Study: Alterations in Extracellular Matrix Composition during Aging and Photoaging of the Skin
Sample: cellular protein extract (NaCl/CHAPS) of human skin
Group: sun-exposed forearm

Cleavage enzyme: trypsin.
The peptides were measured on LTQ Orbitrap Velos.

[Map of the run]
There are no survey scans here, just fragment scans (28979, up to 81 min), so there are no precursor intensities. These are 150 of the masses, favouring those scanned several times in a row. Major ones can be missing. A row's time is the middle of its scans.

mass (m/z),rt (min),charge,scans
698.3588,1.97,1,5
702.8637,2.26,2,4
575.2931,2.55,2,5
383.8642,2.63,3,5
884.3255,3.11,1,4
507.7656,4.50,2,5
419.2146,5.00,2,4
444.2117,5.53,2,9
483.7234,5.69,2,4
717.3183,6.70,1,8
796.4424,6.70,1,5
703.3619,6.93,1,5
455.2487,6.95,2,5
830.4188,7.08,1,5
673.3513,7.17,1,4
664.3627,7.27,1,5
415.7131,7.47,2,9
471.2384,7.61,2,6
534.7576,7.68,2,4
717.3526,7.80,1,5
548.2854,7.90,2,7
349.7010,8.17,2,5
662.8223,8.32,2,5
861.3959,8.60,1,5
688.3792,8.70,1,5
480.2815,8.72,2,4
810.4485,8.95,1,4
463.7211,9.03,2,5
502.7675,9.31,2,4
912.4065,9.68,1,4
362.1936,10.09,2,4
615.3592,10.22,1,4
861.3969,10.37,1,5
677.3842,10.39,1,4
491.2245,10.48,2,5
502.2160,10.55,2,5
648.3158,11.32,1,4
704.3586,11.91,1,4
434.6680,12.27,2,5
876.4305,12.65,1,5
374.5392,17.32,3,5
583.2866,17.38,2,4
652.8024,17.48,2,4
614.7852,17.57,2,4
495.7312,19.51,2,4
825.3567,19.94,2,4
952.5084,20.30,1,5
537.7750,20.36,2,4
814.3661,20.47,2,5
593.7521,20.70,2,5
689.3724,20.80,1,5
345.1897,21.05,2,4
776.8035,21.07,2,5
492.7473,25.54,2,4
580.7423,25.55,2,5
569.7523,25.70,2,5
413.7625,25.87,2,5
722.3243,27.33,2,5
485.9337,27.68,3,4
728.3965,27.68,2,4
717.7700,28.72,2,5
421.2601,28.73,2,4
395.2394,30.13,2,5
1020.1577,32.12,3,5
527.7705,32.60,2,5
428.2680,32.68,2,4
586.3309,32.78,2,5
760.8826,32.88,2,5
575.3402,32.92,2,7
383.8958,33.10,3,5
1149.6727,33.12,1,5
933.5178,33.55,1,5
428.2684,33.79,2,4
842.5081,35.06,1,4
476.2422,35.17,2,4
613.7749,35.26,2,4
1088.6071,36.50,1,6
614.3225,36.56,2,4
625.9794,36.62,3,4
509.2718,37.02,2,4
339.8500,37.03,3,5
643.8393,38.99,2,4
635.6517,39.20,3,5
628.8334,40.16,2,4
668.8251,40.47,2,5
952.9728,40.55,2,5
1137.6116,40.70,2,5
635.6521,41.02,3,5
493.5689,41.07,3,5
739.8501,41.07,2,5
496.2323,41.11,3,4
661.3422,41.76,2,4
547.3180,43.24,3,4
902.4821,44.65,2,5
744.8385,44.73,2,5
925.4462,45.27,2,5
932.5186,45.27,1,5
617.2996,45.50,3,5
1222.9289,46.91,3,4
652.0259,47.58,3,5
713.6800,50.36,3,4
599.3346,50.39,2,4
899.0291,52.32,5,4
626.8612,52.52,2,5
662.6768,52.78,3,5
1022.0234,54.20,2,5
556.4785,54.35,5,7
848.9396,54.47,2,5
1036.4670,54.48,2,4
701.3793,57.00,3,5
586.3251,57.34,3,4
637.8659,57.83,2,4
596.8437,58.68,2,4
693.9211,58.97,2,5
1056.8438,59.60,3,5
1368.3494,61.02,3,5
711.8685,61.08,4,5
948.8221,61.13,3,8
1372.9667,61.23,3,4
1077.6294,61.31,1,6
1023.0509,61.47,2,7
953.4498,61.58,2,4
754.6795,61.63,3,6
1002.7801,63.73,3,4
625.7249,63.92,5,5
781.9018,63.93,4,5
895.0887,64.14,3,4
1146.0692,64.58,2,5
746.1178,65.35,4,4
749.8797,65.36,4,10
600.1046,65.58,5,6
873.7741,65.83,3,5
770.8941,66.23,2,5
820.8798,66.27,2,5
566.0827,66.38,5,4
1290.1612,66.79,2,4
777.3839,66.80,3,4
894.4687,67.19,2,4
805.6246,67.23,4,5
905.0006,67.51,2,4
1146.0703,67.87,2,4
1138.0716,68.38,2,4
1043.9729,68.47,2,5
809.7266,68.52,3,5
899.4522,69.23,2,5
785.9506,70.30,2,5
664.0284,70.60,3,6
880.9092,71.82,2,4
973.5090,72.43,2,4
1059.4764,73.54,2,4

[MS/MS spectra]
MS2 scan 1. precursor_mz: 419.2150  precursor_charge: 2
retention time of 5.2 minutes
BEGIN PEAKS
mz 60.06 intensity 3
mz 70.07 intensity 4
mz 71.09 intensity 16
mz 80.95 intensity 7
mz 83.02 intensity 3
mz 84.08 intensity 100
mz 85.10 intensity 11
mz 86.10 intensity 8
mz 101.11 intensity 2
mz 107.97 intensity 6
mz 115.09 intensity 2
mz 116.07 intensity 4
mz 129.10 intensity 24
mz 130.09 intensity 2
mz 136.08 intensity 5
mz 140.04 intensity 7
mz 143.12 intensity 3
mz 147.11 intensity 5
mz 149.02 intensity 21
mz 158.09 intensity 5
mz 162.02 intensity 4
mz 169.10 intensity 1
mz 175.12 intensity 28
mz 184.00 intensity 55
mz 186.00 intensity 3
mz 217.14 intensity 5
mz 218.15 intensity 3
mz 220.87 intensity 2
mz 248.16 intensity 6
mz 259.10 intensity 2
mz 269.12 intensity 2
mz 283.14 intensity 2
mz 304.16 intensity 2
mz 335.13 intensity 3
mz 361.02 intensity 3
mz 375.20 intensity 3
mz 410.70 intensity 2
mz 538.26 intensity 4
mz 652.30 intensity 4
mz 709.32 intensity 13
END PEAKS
Candidate sequences: {"KGNYAER": 0.99}
Protein: Histone H2A type 1-C (H2AC6, Q93077) (or a close relative)
Assignments:
84.08	immonium K-NH3
175.12	y1
709.32	y6
136.08	immonium Y
158.09	y1-NH3
538.26	y4
652.30	y5
375.20	y3
304.16	y2
410.70	p-NH3++
101.11	a1
283.14	b3-NH3
169.10	b2-NH3

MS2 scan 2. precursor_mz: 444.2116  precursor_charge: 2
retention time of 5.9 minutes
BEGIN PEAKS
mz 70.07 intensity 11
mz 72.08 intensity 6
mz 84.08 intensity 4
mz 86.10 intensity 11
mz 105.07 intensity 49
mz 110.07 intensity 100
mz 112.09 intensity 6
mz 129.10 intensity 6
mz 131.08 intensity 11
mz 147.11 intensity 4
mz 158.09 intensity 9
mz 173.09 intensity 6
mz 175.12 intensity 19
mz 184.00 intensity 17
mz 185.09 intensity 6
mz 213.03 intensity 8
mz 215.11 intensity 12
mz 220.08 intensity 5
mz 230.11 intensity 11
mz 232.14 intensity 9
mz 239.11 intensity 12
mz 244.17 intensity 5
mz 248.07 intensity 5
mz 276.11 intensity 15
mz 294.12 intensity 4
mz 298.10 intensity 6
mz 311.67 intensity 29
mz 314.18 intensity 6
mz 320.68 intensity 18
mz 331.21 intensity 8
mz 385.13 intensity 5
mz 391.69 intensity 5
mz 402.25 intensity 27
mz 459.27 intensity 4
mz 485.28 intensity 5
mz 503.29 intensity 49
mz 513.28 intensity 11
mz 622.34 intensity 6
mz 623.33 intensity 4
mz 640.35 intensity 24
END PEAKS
Candidate sequences: {"SC(cam)HTAVGR": 0.85, "SC(cam)HTGLGR": 0.15}
The evidence is split between these peptides.
Protein: Serotransferrin (TF, P02787)
Assignments (best match):
110.07	immonium H
503.29	y5
311.67	y6-H2O++
402.25	y4
640.35	y6
175.12	y1
320.68	y6++
215.11	y2-NH3
239.11	internal-HT
158.09	y1-NH3
232.14	y2
331.21	y3
72.08	immonium V
314.18	y3-NH3
173.09	internal-TA
298.10	internal-C(cam)H
112.09	immonium R-NH3
622.34	y6-H2O
248.07	b2
485.28	y5-H2O
385.13	b3
220.08	a2
391.69	y7-H2O++

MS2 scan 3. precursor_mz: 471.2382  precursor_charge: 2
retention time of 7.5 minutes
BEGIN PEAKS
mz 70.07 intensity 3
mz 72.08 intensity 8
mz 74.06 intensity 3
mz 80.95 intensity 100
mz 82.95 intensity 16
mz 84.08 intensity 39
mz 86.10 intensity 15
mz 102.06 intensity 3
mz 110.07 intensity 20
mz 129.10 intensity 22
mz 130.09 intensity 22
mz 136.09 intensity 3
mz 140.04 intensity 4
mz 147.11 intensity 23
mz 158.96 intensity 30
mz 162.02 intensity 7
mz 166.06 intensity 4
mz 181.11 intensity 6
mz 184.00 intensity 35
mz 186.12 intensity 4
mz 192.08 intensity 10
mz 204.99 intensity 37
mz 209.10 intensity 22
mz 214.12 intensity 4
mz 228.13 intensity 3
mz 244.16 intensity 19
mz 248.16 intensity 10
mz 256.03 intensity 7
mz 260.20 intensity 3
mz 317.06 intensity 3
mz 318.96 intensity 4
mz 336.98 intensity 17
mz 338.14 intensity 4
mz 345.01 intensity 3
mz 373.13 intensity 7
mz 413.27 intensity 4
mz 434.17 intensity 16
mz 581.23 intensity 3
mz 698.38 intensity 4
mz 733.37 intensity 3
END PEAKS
Candidate sequences: {"AHENEITK": 0.99}
Protein: Decorin (DCN, P07585)
Assignments:
84.08	immonium K-NH3
147.11	y1
209.10	b2
130.09	y1-NH3
129.10	y1-H2O
110.07	immonium H
434.17	b4-H2O
86.10	immonium L/I
248.16	y2
373.13	internal-ENE
181.11	a2
338.14	b3
102.06	immonium E
733.37	y6
74.06	immonium T
581.23	b5

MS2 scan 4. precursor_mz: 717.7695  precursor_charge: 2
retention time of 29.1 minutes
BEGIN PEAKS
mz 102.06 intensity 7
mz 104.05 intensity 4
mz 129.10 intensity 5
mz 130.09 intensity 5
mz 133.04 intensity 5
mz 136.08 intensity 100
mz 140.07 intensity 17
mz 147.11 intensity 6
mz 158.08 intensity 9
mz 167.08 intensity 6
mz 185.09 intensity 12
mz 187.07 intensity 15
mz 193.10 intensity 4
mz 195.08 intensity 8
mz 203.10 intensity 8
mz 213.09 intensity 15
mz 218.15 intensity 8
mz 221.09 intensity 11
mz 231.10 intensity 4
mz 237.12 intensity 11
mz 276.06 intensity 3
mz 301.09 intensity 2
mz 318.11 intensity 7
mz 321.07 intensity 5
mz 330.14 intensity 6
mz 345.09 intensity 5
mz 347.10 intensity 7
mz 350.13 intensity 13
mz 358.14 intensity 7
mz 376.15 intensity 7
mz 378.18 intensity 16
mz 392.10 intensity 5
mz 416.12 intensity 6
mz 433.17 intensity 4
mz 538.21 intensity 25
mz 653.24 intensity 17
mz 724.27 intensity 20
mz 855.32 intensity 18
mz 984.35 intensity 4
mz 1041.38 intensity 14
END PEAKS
Candidate sequences: {"ETYGEMADC(cam)C(cam)AK": 0.99}
Protein: Albumin (ALB, P02768)
Assignments:
136.08	immonium Y
538.21	y4
724.27	y6
855.32	y7
653.24	y5
378.18	y3
213.09	b2-H2O
187.07	internal-GE
1041.38	y9
350.13	internal-YGE
221.09	internal-YG
203.10	a2
218.15	y2
376.15	b3-H2O
318.11	internal-GEM
102.06	a1
347.10	internal-ADC(cam)
147.11	y1
130.09	y1-NH3
321.07	internal-C(cam)C(cam)
392.10	internal-C(cam)C(cam)A
129.10	y1-H2O
133.04	immonium C(cam)
104.05	immonium M
231.10	b2
433.17	b4-H2O
984.35	y8
193.10	internal-YG-CO
276.06	internal-DC(cam)

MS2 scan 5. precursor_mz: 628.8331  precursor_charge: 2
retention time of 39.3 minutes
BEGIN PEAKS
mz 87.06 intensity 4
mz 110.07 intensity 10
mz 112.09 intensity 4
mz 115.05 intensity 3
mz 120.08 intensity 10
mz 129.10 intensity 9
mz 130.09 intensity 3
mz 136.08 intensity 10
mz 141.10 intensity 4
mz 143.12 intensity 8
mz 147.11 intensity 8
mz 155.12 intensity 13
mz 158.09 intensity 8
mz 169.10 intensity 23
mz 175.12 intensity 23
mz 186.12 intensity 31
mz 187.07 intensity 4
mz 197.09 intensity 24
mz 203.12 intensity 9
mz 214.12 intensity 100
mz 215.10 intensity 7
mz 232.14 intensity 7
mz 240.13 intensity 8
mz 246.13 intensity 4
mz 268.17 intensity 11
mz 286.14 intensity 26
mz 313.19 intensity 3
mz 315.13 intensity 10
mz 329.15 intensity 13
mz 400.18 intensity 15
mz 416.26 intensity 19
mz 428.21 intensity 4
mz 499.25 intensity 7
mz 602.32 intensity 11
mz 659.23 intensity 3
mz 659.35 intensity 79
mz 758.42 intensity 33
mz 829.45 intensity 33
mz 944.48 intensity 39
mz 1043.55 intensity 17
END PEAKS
Candidate sequences: {"VNVDAVGGEALGR": 0.99}
Protein: Hemoglobin subunit delta (HBD, P02042) (or a close relative)
Assignments:
214.12	b2
659.35	y7
944.48	y10
758.42	y8
829.45	y9
186.12	a2
286.14	internal-VDA
197.09	b2-NH3
175.12	y1
416.26	y4
1043.55	y11
329.15	internal-NVD
602.32	y6
315.13	internal-GGEA
158.09	y1-NH3
232.14	y2
215.10	internal-VD
499.25	b5
428.21	b4
112.09	immonium R-NH3
187.07	internal-DA
87.06	immonium N
313.19	b3
115.05	internal-GG

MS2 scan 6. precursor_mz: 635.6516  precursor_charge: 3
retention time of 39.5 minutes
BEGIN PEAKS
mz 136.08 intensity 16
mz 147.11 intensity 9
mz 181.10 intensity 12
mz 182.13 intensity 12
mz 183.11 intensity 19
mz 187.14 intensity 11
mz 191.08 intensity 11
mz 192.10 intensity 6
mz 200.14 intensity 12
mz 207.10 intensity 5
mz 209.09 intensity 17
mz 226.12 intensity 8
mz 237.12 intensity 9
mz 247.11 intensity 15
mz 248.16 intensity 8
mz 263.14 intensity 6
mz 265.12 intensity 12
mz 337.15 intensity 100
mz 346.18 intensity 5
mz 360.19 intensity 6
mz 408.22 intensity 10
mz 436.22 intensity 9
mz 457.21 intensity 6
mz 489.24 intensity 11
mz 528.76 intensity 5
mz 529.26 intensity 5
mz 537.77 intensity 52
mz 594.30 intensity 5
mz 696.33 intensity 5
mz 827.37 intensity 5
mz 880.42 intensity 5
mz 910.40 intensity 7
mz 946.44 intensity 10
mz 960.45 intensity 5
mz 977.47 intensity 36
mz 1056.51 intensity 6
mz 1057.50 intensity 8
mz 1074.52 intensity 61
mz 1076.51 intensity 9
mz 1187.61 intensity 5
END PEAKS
Candidate sequences: {"EPQVYTLPPSREEMTK": 0.90}
Protein: Immunoglobulin heavy constant gamma 2 (IGHG2, P01859) (or a close relative)
Assignments:
337.15	b3-H2O
1074.52	y9
537.77	y9++
977.47	y8
209.09	b2-H2O
136.08	immonium Y
247.11	internal-YT-H2O
265.12	internal-YT
181.10	y3-H2O++
489.24	y8++
147.11	y1
237.12	internal-YT-CO
436.22	b4-H2O
226.12	internal-PQ
1057.50	y9-NH3
248.16	y2
263.14	internal-VY
1056.51	y9-H2O
529.26	y9-H2O++ iso1
880.42	y7
696.33	internal-PPSREE
960.45	y8-NH3
1187.61	y10
594.30	y10++
528.76	y9-H2O++

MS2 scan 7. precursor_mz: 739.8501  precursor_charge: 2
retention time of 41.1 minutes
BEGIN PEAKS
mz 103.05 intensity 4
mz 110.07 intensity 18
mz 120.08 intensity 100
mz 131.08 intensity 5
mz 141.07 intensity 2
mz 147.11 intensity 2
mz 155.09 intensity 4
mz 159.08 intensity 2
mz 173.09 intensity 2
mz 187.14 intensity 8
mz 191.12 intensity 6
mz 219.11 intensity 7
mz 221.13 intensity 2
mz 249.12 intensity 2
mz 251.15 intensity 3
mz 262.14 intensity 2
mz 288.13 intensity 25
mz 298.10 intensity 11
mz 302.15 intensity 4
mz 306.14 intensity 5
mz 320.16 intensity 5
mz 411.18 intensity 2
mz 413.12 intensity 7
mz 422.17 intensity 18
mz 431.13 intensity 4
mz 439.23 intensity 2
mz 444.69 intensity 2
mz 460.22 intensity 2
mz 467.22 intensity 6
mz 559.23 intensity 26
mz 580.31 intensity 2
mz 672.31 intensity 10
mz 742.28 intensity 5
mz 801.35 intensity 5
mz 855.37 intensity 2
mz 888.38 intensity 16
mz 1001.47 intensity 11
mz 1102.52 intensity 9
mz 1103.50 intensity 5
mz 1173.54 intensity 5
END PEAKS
Candidate sequences: {"GTFATLSELHC(cam)DK": 0.99}
Protein: Hemoglobin subunit beta (HBB, P68871) (or a close relative)
Assignments:
120.08	immonium F
559.23	y4
288.13	b3-H2O
110.07	immonium H
422.17	y3
888.38	y7
298.10	internal-HC(cam)
1001.47	y8
672.31	y5
1102.52	y9
413.12	internal-HC(cam)D
219.11	internal-FA
467.22	internal-SELH
191.12	internal-FA-CO
1173.54	y10
320.16	internal-TFA
306.14	b3
801.35	y6
131.08	a2
302.15	internal-TFA-H2O
251.15	internal-LH
173.09	internal-AT
159.08	b2
141.07	b2-H2O
147.11	y1
221.13	internal-TF-CO
249.12	internal-TF
411.18	internal-LHC(cam)
262.14	y2
444.69	y7++
460.22	b5-H2O

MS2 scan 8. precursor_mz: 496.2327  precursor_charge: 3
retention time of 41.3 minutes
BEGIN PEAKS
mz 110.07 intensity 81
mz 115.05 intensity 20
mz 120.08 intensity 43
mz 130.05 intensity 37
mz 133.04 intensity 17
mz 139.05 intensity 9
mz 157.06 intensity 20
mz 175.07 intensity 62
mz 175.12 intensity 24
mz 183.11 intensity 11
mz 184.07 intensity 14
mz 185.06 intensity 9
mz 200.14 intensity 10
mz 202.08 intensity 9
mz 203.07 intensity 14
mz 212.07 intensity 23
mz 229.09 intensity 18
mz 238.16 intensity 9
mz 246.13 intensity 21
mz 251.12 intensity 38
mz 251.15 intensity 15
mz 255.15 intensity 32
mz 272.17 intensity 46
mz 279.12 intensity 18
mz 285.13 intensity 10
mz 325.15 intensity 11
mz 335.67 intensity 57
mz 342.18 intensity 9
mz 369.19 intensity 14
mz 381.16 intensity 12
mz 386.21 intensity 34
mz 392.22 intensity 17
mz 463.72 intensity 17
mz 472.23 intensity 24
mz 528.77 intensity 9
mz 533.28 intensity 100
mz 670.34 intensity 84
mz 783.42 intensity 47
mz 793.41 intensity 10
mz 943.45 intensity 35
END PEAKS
Candidate sequences: {"DSNNLC(cam)LHFNPR": 0.99}
Protein: Galectin-1 (LGALS1, P09382)
Assignments:
533.28	y4
670.34	y5
110.07	immonium H
175.07	a2
335.67	y5++
783.42	y6
272.17	y2
120.08	immonium F
943.45	y7
386.21	y3
255.15	y2-NH3
472.23	y7++
175.12	y1
229.09	internal-NN
392.22	y6++
463.72	y7-NH3++
133.04	immonium C(cam)
251.15	internal-LH
203.07	b2
369.19	y3-NH3
184.07	internal-SN-H2O
285.13	internal-HF
202.08	internal-SN
342.18	internal-NNL
185.06	b2-H2O
528.77	y8++

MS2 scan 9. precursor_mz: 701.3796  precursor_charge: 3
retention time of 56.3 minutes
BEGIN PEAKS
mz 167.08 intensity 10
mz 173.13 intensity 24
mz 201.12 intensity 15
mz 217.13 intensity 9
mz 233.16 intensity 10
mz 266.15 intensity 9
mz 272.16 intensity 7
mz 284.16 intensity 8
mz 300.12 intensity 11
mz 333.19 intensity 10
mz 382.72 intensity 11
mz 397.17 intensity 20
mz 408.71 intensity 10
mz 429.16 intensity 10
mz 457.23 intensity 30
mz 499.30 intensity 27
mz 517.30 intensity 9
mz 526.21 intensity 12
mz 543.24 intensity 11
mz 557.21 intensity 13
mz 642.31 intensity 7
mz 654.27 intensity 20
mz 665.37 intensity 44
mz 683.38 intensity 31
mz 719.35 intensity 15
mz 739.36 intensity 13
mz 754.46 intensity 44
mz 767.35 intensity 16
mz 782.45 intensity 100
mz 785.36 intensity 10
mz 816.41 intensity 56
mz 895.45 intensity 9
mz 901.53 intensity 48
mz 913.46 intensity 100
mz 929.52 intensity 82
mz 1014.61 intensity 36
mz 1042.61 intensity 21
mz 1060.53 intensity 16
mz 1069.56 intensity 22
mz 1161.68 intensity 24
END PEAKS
Candidate sequences: {"RTVAAPSVFIFPPSDEQLK": 0.99}
Protein: Immunoglobulin kappa constant (IGKC, P01834)
Assignments:
782.45	b8
913.46	y8
929.52	b9
816.41	y7
901.53	a9
754.46	a8
665.37	b7-H2O
1014.61	a10
683.38	b7
457.23	y8++
499.30	b5
173.13	internal-TV-CO
1042.61	b10
654.27	internal-PPSDEQ
397.17	internal-PPSD
1060.53	y9
719.35	y6
201.12	internal-TV
526.21	internal-PPSDE
382.72	b8-H2O++
300.12	internal-PSD
408.71	y7++
333.19	b7-H2O++
429.16	internal-PSDE
895.45	y8-H2O
517.30	y4
266.15	internal-PSV-H2O
284.16	internal-PSV
272.16	internal-TVA

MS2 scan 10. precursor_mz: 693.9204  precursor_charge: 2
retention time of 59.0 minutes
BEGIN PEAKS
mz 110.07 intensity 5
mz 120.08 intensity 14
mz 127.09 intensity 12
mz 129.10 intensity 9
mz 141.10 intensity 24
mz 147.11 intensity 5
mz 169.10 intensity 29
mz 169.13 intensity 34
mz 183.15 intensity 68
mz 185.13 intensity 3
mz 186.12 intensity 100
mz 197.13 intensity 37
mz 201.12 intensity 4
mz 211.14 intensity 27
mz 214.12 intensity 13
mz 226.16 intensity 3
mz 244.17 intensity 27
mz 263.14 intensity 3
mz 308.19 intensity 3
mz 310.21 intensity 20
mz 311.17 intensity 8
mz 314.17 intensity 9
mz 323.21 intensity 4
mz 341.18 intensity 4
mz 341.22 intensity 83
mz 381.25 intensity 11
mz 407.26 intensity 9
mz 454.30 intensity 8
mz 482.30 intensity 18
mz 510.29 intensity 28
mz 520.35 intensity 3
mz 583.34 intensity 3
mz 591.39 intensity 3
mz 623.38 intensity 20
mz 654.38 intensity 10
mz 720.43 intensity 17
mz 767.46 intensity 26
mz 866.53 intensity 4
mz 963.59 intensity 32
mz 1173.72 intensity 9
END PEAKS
Candidate sequences: {"NVPLPVIAELPPK": 0.99}
Protein: Immunoglobulin heavy constant mu (IGHM, P01871) (or a close relative)
Assignments:
186.12	a2
341.22	y3
183.15	internal-PL-CO
197.13	internal-VP
169.13	internal-VP-CO
963.59	y9
510.29	internal-PVIAE
244.17	y2
211.14	internal-PL
767.46	y7
623.38	internal-PVIAEL
310.21	internal-VPL
482.30	y9++
214.12	b2
381.25	internal-PVIA
654.38	y6
1173.72	y11
407.26	internal-VPLP
129.10	y1-H2O
314.17	internal-IAE
454.30	y4
311.17	b3
147.11	y1
323.21	y3-H2O
866.53	y8
185.13	internal-IA
520.35	internal-PLPVI
226.16	y2-H2O
591.39	internal-PLPVIA
583.34	y5
308.19	internal-PLP

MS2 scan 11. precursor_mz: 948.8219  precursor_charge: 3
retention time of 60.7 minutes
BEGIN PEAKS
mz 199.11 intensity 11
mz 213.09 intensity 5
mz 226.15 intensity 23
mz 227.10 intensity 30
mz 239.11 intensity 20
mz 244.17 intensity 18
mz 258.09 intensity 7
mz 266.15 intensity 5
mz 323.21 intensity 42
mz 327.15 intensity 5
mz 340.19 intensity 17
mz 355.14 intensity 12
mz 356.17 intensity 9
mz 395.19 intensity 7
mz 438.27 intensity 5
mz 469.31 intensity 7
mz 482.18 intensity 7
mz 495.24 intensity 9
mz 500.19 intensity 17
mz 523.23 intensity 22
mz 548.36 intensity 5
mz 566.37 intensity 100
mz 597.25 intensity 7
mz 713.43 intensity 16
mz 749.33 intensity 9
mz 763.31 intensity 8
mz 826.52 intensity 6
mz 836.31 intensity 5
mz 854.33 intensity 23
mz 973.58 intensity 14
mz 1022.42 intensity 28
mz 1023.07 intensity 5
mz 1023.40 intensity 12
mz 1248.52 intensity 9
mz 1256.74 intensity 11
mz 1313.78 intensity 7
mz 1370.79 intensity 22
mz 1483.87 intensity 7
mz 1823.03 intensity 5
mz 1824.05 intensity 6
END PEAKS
Candidate sequences: {"THTC(cam)PPC(cam)PAPELLGGPSVFLFPPKPK": 0.99}
Protein: Immunoglobulin gamma-1 heavy chain (P0DOX5) (or a close relative)
Assignments:
566.37	y5
323.21	internal-PPK
227.10	internal-PE
1022.42	b9
226.15	y2-H2O
854.33	b7
1370.79	y13
523.23	internal-PPC(cam)PA
239.11	b2
244.17	y2
500.19	b4
713.43	y6
973.58	y8
355.14	internal-C(cam)PP
199.11	internal-PE-CO
1256.74	y11
1248.52	b11
469.31	y4
482.18	b4-H2O
597.25	b5
395.19	internal-PAPE
258.09	internal-C(cam)P
1313.78	y12
1483.87	y14
826.52	y7
266.15	internal-PAP
1823.03	y17
836.31	b7-H2O

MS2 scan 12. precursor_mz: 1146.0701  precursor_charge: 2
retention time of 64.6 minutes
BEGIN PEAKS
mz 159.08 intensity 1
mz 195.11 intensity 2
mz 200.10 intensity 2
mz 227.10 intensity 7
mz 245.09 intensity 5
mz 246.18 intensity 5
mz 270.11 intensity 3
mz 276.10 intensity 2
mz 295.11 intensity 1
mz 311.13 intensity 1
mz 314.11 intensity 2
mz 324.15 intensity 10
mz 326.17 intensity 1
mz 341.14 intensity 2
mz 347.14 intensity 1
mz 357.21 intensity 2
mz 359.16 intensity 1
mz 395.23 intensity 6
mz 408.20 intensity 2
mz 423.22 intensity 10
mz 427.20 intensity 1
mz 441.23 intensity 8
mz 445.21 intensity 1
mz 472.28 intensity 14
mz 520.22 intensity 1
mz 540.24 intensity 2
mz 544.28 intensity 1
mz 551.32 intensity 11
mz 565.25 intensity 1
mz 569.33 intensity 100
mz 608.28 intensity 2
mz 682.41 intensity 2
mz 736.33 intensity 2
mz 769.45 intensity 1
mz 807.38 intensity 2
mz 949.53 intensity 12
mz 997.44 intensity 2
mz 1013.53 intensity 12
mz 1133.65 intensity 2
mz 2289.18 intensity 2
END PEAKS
Candidate sequences: {"GTEAAGAM(ox)FLEAIPM(ox)SIPPEVK": 0.90}
Protein: Alpha-1-antitrypsin (SERPINA1, P01009)
Assignments:
569.33	y5
472.28	y4
949.53	y9-CH4SO
1013.53	y9
551.32	y5-H2O
324.15	internal-PPE
423.22	internal-PPEV
227.10	internal-PE
395.23	internal-SIPP
245.09	internal-PM(ox)
246.18	y2
270.11	b3-H2O
341.14	b4-H2O
540.24	b7-H2O
357.21	y3-H2O
195.11	internal-PP
200.10	internal-AAG
276.10	internal-GAM(ox)
408.20	internal-M(ox)FL
682.41	y6
1133.65	y11-CH4SO
159.08	b2
295.11	internal-M(ox)F
445.21	internal-IPM(ox)S
769.45	y7
347.14	internal-AGAM(ox)
359.16	b4
326.17	internal-PEV

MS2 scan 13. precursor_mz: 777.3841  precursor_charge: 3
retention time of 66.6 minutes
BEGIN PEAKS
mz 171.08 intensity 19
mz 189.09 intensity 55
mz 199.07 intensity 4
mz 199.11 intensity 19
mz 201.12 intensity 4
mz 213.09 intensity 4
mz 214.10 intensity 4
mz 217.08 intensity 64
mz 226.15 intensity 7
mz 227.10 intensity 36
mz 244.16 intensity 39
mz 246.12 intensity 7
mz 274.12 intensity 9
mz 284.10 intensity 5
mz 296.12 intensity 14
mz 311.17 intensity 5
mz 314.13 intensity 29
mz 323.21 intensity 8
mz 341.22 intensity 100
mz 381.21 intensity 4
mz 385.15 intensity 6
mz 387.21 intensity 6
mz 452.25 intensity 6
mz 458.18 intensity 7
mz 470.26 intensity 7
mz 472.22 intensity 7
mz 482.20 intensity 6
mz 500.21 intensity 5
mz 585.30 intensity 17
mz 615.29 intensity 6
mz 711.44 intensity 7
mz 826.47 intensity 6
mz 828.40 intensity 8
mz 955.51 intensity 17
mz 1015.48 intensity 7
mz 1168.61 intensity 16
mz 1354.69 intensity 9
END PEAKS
Candidate sequences: {"SEFPESWLWNVEDLKEPPK": 0.98}
Protein: Complement C3 (C3, P01024)
Assignments:
341.22	y3
217.08	b2
189.09	a2
244.16	y2
227.10	internal-PE
314.13	internal-PES
199.11	internal-PE-CO
955.51	y8
1168.61	y10
296.12	internal-PES-H2O
274.12	internal-SW
1354.69	y11
323.21	y3-H2O
226.15	y2-H2O
246.12	internal-SW-CO
711.44	y6
458.18	internal-NVED
470.26	y4
452.25	y4-H2O
826.47	y7
500.21	internal-PESW
199.07	b2-H2O

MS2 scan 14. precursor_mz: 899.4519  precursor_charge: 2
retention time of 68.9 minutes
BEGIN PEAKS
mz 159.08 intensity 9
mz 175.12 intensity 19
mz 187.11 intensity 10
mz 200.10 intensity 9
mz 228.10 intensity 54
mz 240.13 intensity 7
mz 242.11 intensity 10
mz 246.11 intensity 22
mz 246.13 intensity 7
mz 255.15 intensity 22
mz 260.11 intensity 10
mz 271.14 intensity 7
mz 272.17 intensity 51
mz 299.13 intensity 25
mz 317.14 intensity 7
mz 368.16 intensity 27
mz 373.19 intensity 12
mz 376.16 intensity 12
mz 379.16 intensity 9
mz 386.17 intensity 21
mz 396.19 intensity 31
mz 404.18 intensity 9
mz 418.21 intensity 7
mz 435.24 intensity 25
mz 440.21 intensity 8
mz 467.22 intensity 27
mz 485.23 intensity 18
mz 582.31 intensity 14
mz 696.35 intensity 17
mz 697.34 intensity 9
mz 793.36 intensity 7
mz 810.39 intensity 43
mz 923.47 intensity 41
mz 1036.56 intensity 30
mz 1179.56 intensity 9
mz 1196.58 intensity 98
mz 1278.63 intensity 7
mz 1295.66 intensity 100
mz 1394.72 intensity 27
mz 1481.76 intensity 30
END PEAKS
Candidate sequences: {"SGTASVVC(cam)LLNNFYPR": 0.99}
Protein: Immunoglobulin kappa light chain (P0DOX7) (or a close relative)
Assignments:
1295.66	y10
1196.58	y9
228.10	b3-H2O
272.17	y2
810.39	y6
923.47	y7
1481.76	y12
1036.56	y8
1394.72	y11
435.24	y3
299.13	b4-H2O
255.15	y2-NH3
246.11	b3
386.17	b5-H2O
175.12	y1
485.23	b6-H2O
696.35	y5
582.31	y4
376.16	internal-NNF
373.19	internal-VC(cam)L
260.11	internal-VC(cam)
187.11	internal-SV
404.18	b5
159.08	internal-GT
1179.56	y9-NH3
1278.63	y10-NH3
317.14	b4
418.21	y3-NH3
793.36	y6-NH3

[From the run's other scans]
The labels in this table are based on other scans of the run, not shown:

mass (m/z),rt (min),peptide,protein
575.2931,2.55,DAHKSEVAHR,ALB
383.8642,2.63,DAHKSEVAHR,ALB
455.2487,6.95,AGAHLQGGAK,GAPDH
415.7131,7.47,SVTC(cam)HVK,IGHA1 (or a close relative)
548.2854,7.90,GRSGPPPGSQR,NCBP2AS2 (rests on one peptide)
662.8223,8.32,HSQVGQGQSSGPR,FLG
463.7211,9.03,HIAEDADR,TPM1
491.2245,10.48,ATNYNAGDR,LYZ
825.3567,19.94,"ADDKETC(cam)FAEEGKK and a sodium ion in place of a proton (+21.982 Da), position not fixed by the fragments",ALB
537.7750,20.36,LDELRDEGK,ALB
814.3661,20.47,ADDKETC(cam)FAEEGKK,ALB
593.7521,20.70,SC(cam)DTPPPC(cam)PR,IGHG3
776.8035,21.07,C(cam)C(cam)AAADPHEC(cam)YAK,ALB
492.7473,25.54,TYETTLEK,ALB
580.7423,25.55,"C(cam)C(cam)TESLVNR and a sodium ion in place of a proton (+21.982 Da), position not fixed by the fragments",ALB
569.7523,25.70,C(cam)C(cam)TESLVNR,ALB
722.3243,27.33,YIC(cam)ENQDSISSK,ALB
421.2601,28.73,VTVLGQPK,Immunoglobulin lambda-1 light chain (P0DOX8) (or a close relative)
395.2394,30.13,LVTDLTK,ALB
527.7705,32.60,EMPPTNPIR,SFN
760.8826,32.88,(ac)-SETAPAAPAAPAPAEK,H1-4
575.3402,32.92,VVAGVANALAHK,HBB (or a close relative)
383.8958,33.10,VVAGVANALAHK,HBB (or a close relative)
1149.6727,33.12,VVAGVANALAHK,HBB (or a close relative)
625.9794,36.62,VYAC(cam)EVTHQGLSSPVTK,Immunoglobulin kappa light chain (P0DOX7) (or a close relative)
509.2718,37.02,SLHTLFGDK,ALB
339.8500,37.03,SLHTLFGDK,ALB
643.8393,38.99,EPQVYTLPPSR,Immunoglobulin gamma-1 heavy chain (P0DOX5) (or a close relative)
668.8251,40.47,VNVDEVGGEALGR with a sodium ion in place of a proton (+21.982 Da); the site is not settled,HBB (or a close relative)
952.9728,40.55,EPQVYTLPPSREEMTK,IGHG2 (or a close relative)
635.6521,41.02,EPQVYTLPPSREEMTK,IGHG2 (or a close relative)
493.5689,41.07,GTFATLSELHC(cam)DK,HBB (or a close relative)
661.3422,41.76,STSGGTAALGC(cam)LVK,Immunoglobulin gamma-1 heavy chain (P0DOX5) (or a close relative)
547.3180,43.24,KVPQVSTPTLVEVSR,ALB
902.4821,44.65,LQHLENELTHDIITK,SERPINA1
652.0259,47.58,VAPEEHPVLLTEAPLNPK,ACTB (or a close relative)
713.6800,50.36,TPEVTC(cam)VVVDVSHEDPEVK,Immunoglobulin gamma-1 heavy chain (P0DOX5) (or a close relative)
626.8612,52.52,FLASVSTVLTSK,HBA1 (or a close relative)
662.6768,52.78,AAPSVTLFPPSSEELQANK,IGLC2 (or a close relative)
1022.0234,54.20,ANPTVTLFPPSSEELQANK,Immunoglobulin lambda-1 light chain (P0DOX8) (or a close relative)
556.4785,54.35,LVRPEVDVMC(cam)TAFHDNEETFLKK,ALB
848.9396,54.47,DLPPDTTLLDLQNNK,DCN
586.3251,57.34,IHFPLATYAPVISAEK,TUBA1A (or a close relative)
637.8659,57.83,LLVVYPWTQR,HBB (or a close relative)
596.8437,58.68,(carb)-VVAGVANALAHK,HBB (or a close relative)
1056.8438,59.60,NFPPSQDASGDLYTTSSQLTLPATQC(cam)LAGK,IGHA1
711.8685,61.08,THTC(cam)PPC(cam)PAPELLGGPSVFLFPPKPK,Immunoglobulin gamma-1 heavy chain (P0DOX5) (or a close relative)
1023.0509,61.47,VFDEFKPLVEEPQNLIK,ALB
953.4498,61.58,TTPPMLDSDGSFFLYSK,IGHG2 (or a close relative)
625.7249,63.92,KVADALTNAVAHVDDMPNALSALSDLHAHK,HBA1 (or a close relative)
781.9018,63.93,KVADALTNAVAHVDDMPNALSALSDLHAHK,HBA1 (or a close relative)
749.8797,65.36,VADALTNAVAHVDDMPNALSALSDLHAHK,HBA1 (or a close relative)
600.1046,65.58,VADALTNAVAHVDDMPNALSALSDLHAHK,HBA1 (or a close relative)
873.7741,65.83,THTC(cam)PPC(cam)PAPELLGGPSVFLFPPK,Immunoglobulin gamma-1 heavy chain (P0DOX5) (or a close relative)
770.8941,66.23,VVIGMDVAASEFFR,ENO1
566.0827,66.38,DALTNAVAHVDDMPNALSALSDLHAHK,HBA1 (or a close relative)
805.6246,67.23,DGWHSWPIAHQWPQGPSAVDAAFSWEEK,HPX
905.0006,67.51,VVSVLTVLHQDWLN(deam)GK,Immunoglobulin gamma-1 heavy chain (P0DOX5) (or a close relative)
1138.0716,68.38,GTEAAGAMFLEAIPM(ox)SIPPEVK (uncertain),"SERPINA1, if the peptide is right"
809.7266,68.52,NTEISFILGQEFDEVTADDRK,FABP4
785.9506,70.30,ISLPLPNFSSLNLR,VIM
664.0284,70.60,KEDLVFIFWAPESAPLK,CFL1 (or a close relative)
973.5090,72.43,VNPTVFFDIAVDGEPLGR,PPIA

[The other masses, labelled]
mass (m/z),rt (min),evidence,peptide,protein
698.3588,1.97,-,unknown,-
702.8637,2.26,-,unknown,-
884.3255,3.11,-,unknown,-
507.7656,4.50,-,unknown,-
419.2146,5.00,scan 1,KGNYAER,H2AC6 (or a close relative)
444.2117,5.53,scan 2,SC(cam)HTAVGR,TF
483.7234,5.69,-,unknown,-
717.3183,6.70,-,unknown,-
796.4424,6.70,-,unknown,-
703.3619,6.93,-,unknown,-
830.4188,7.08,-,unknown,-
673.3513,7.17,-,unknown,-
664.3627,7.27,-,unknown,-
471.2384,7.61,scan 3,AHENEITK,DCN
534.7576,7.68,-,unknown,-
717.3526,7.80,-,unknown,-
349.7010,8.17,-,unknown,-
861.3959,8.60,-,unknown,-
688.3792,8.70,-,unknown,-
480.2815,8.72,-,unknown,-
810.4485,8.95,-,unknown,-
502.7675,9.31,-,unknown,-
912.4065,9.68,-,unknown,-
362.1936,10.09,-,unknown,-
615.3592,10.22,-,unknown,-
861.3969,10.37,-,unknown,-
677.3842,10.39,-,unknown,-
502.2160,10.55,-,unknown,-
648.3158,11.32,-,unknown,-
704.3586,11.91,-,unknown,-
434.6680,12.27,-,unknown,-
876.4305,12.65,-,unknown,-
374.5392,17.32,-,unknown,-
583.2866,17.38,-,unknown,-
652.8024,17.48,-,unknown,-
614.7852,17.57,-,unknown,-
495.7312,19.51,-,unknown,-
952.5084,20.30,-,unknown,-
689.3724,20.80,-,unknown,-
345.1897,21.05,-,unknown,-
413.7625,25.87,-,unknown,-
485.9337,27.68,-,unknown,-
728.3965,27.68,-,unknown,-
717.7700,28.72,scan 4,ETYGEMADC(cam)C(cam)AK,ALB
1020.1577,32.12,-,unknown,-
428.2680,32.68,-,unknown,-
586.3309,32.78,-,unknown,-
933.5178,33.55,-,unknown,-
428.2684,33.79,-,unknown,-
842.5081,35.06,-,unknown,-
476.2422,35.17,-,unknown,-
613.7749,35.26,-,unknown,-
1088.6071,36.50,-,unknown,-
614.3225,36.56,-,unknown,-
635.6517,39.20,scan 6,EPQVYTLPPSREEMTK,IGHG2 (or a close relative)
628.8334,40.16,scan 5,VNVDAVGGEALGR,HBD (or a close relative)
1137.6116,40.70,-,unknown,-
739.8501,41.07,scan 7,GTFATLSELHC(cam)DK,HBB (or a close relative)
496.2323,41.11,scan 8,DSNNLC(cam)LHFNPR,LGALS1
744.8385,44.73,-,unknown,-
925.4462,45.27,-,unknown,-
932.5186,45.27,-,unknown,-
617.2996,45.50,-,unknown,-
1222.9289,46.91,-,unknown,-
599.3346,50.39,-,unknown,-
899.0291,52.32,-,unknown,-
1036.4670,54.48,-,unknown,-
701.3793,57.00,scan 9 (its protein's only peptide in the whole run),RTVAAPSVFIFPPSDEQLK,IGKC (rests on one peptide)
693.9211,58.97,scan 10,NVPLPVIAELPPK,IGHM (or a close relative)
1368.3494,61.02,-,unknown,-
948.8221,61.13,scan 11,THTC(cam)PPC(cam)PAPELLGGPSVFLFPPKPK,Immunoglobulin gamma-1 heavy chain (P0DOX5) (or a close relative)
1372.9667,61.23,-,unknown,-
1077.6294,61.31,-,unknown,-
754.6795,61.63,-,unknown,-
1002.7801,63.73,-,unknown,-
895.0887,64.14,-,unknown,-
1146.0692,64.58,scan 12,GTEAAGAM(ox)FLEAIPM(ox)SIPPEVK,SERPINA1
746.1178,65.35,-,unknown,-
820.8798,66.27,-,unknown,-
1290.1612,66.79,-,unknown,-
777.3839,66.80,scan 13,SEFPESWLWNVEDLKEPPK,C3
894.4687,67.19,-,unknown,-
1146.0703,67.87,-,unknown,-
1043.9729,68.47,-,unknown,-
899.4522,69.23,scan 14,SGTASVVC(cam)LLNNFYPR,Immunoglobulin kappa light chain (P0DOX7) (or a close relative)
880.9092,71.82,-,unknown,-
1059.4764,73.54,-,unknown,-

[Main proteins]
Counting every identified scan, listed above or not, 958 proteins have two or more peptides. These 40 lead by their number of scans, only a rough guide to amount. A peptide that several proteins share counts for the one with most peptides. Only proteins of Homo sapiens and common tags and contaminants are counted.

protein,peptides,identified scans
"Albumin (ALB, P02768)",116,661
"Hemoglobin subunit alpha (HBA1, P69905)",37,551
"Hemoglobin subunit beta (HBB, P68871)",24,262
"Neuroblast differentiation-associated protein AHNAK (AHNAK, Q09666)",191,255
"Filamin-A (FLNA, P21333)",96,134
"Serotransferrin (TF, P02787)",53,132
"Complement C3 (C3, P01024)",80,118
"Vimentin (VIM, P08670)",42,112
"Fibrillin-1 (FBN1, P35555)",78,105
"Collagen alpha-3(VI) chain (COL6A3, P12111)",76,104
"Alpha-2-macroglobulin (A2M, P01023)",61,101
Immunoglobulin gamma-1 heavy chain (P0DOX5),29,100
"Actin, cytoplasmic 1 (ACTB, P60709)",31,99
"Spectrin alpha chain, non-erythrocytic 1 (SPTAN1, Q13813)",82,95
"Filaggrin (FLG, P20930)",56,88
"Myosin-9 (MYH9, P35579)",72,87
"Alpha-1-antitrypsin (SERPINA1, P01009)",32,87
Immunoglobulin kappa light chain (P0DOX7),10,68
"Keratin, type I cytoskeletal 10 (KRT10, P13645)",33,67
"Immunoglobulin heavy constant gamma 2 (IGHG2, P01859)",9,66
"Haptoglobin (HP, P00738)",30,65
"Annexin A2 (ANXA2, P07355)",29,65
"Apolipoprotein A-I (APOA1, P02647)",29,64
"Complement factor H (CFH, P08603)",45,63
"Immunoglobulin heavy constant alpha 1 (IGHA1, P01876)",20,62
"Prelamin-A/C (LMNA, P02545)",44,60
"Complement C4-A (C4A, P0C0L4)",48,57
"Myosin-11 (MYH11, P35749)",48,57
"Alpha-actinin-4 (ACTN4, O43707)",43,57
"Spectrin beta chain, non-erythrocytic 1 (SPTBN1, Q01082)",53,56
"Collagen alpha-1(I) chain (COL1A1, P02452)",29,56
"Ceruloplasmin (CP, P00450)",38,52
"Histone H2B type 1-K (H2BC12, O60814) (or a close relative)",6,52
"Gelsolin (GSN, P06396)",29,50
"Glyceraldehyde-3-phosphate dehydrogenase (GAPDH, P04406)",20,48
"Keratin, type II cytoskeletal 1 (KRT1, P04264)",36,47
"Apolipoprotein B-100 (APOB, P04114)",41,44
"Pyruvate kinase PKM (PKM, P14618)",27,44
"Hemopexin (HPX, P02790)",21,44
"Tubulin alpha-1A chain (TUBA1A, Q71U36) (or a close relative)",21,43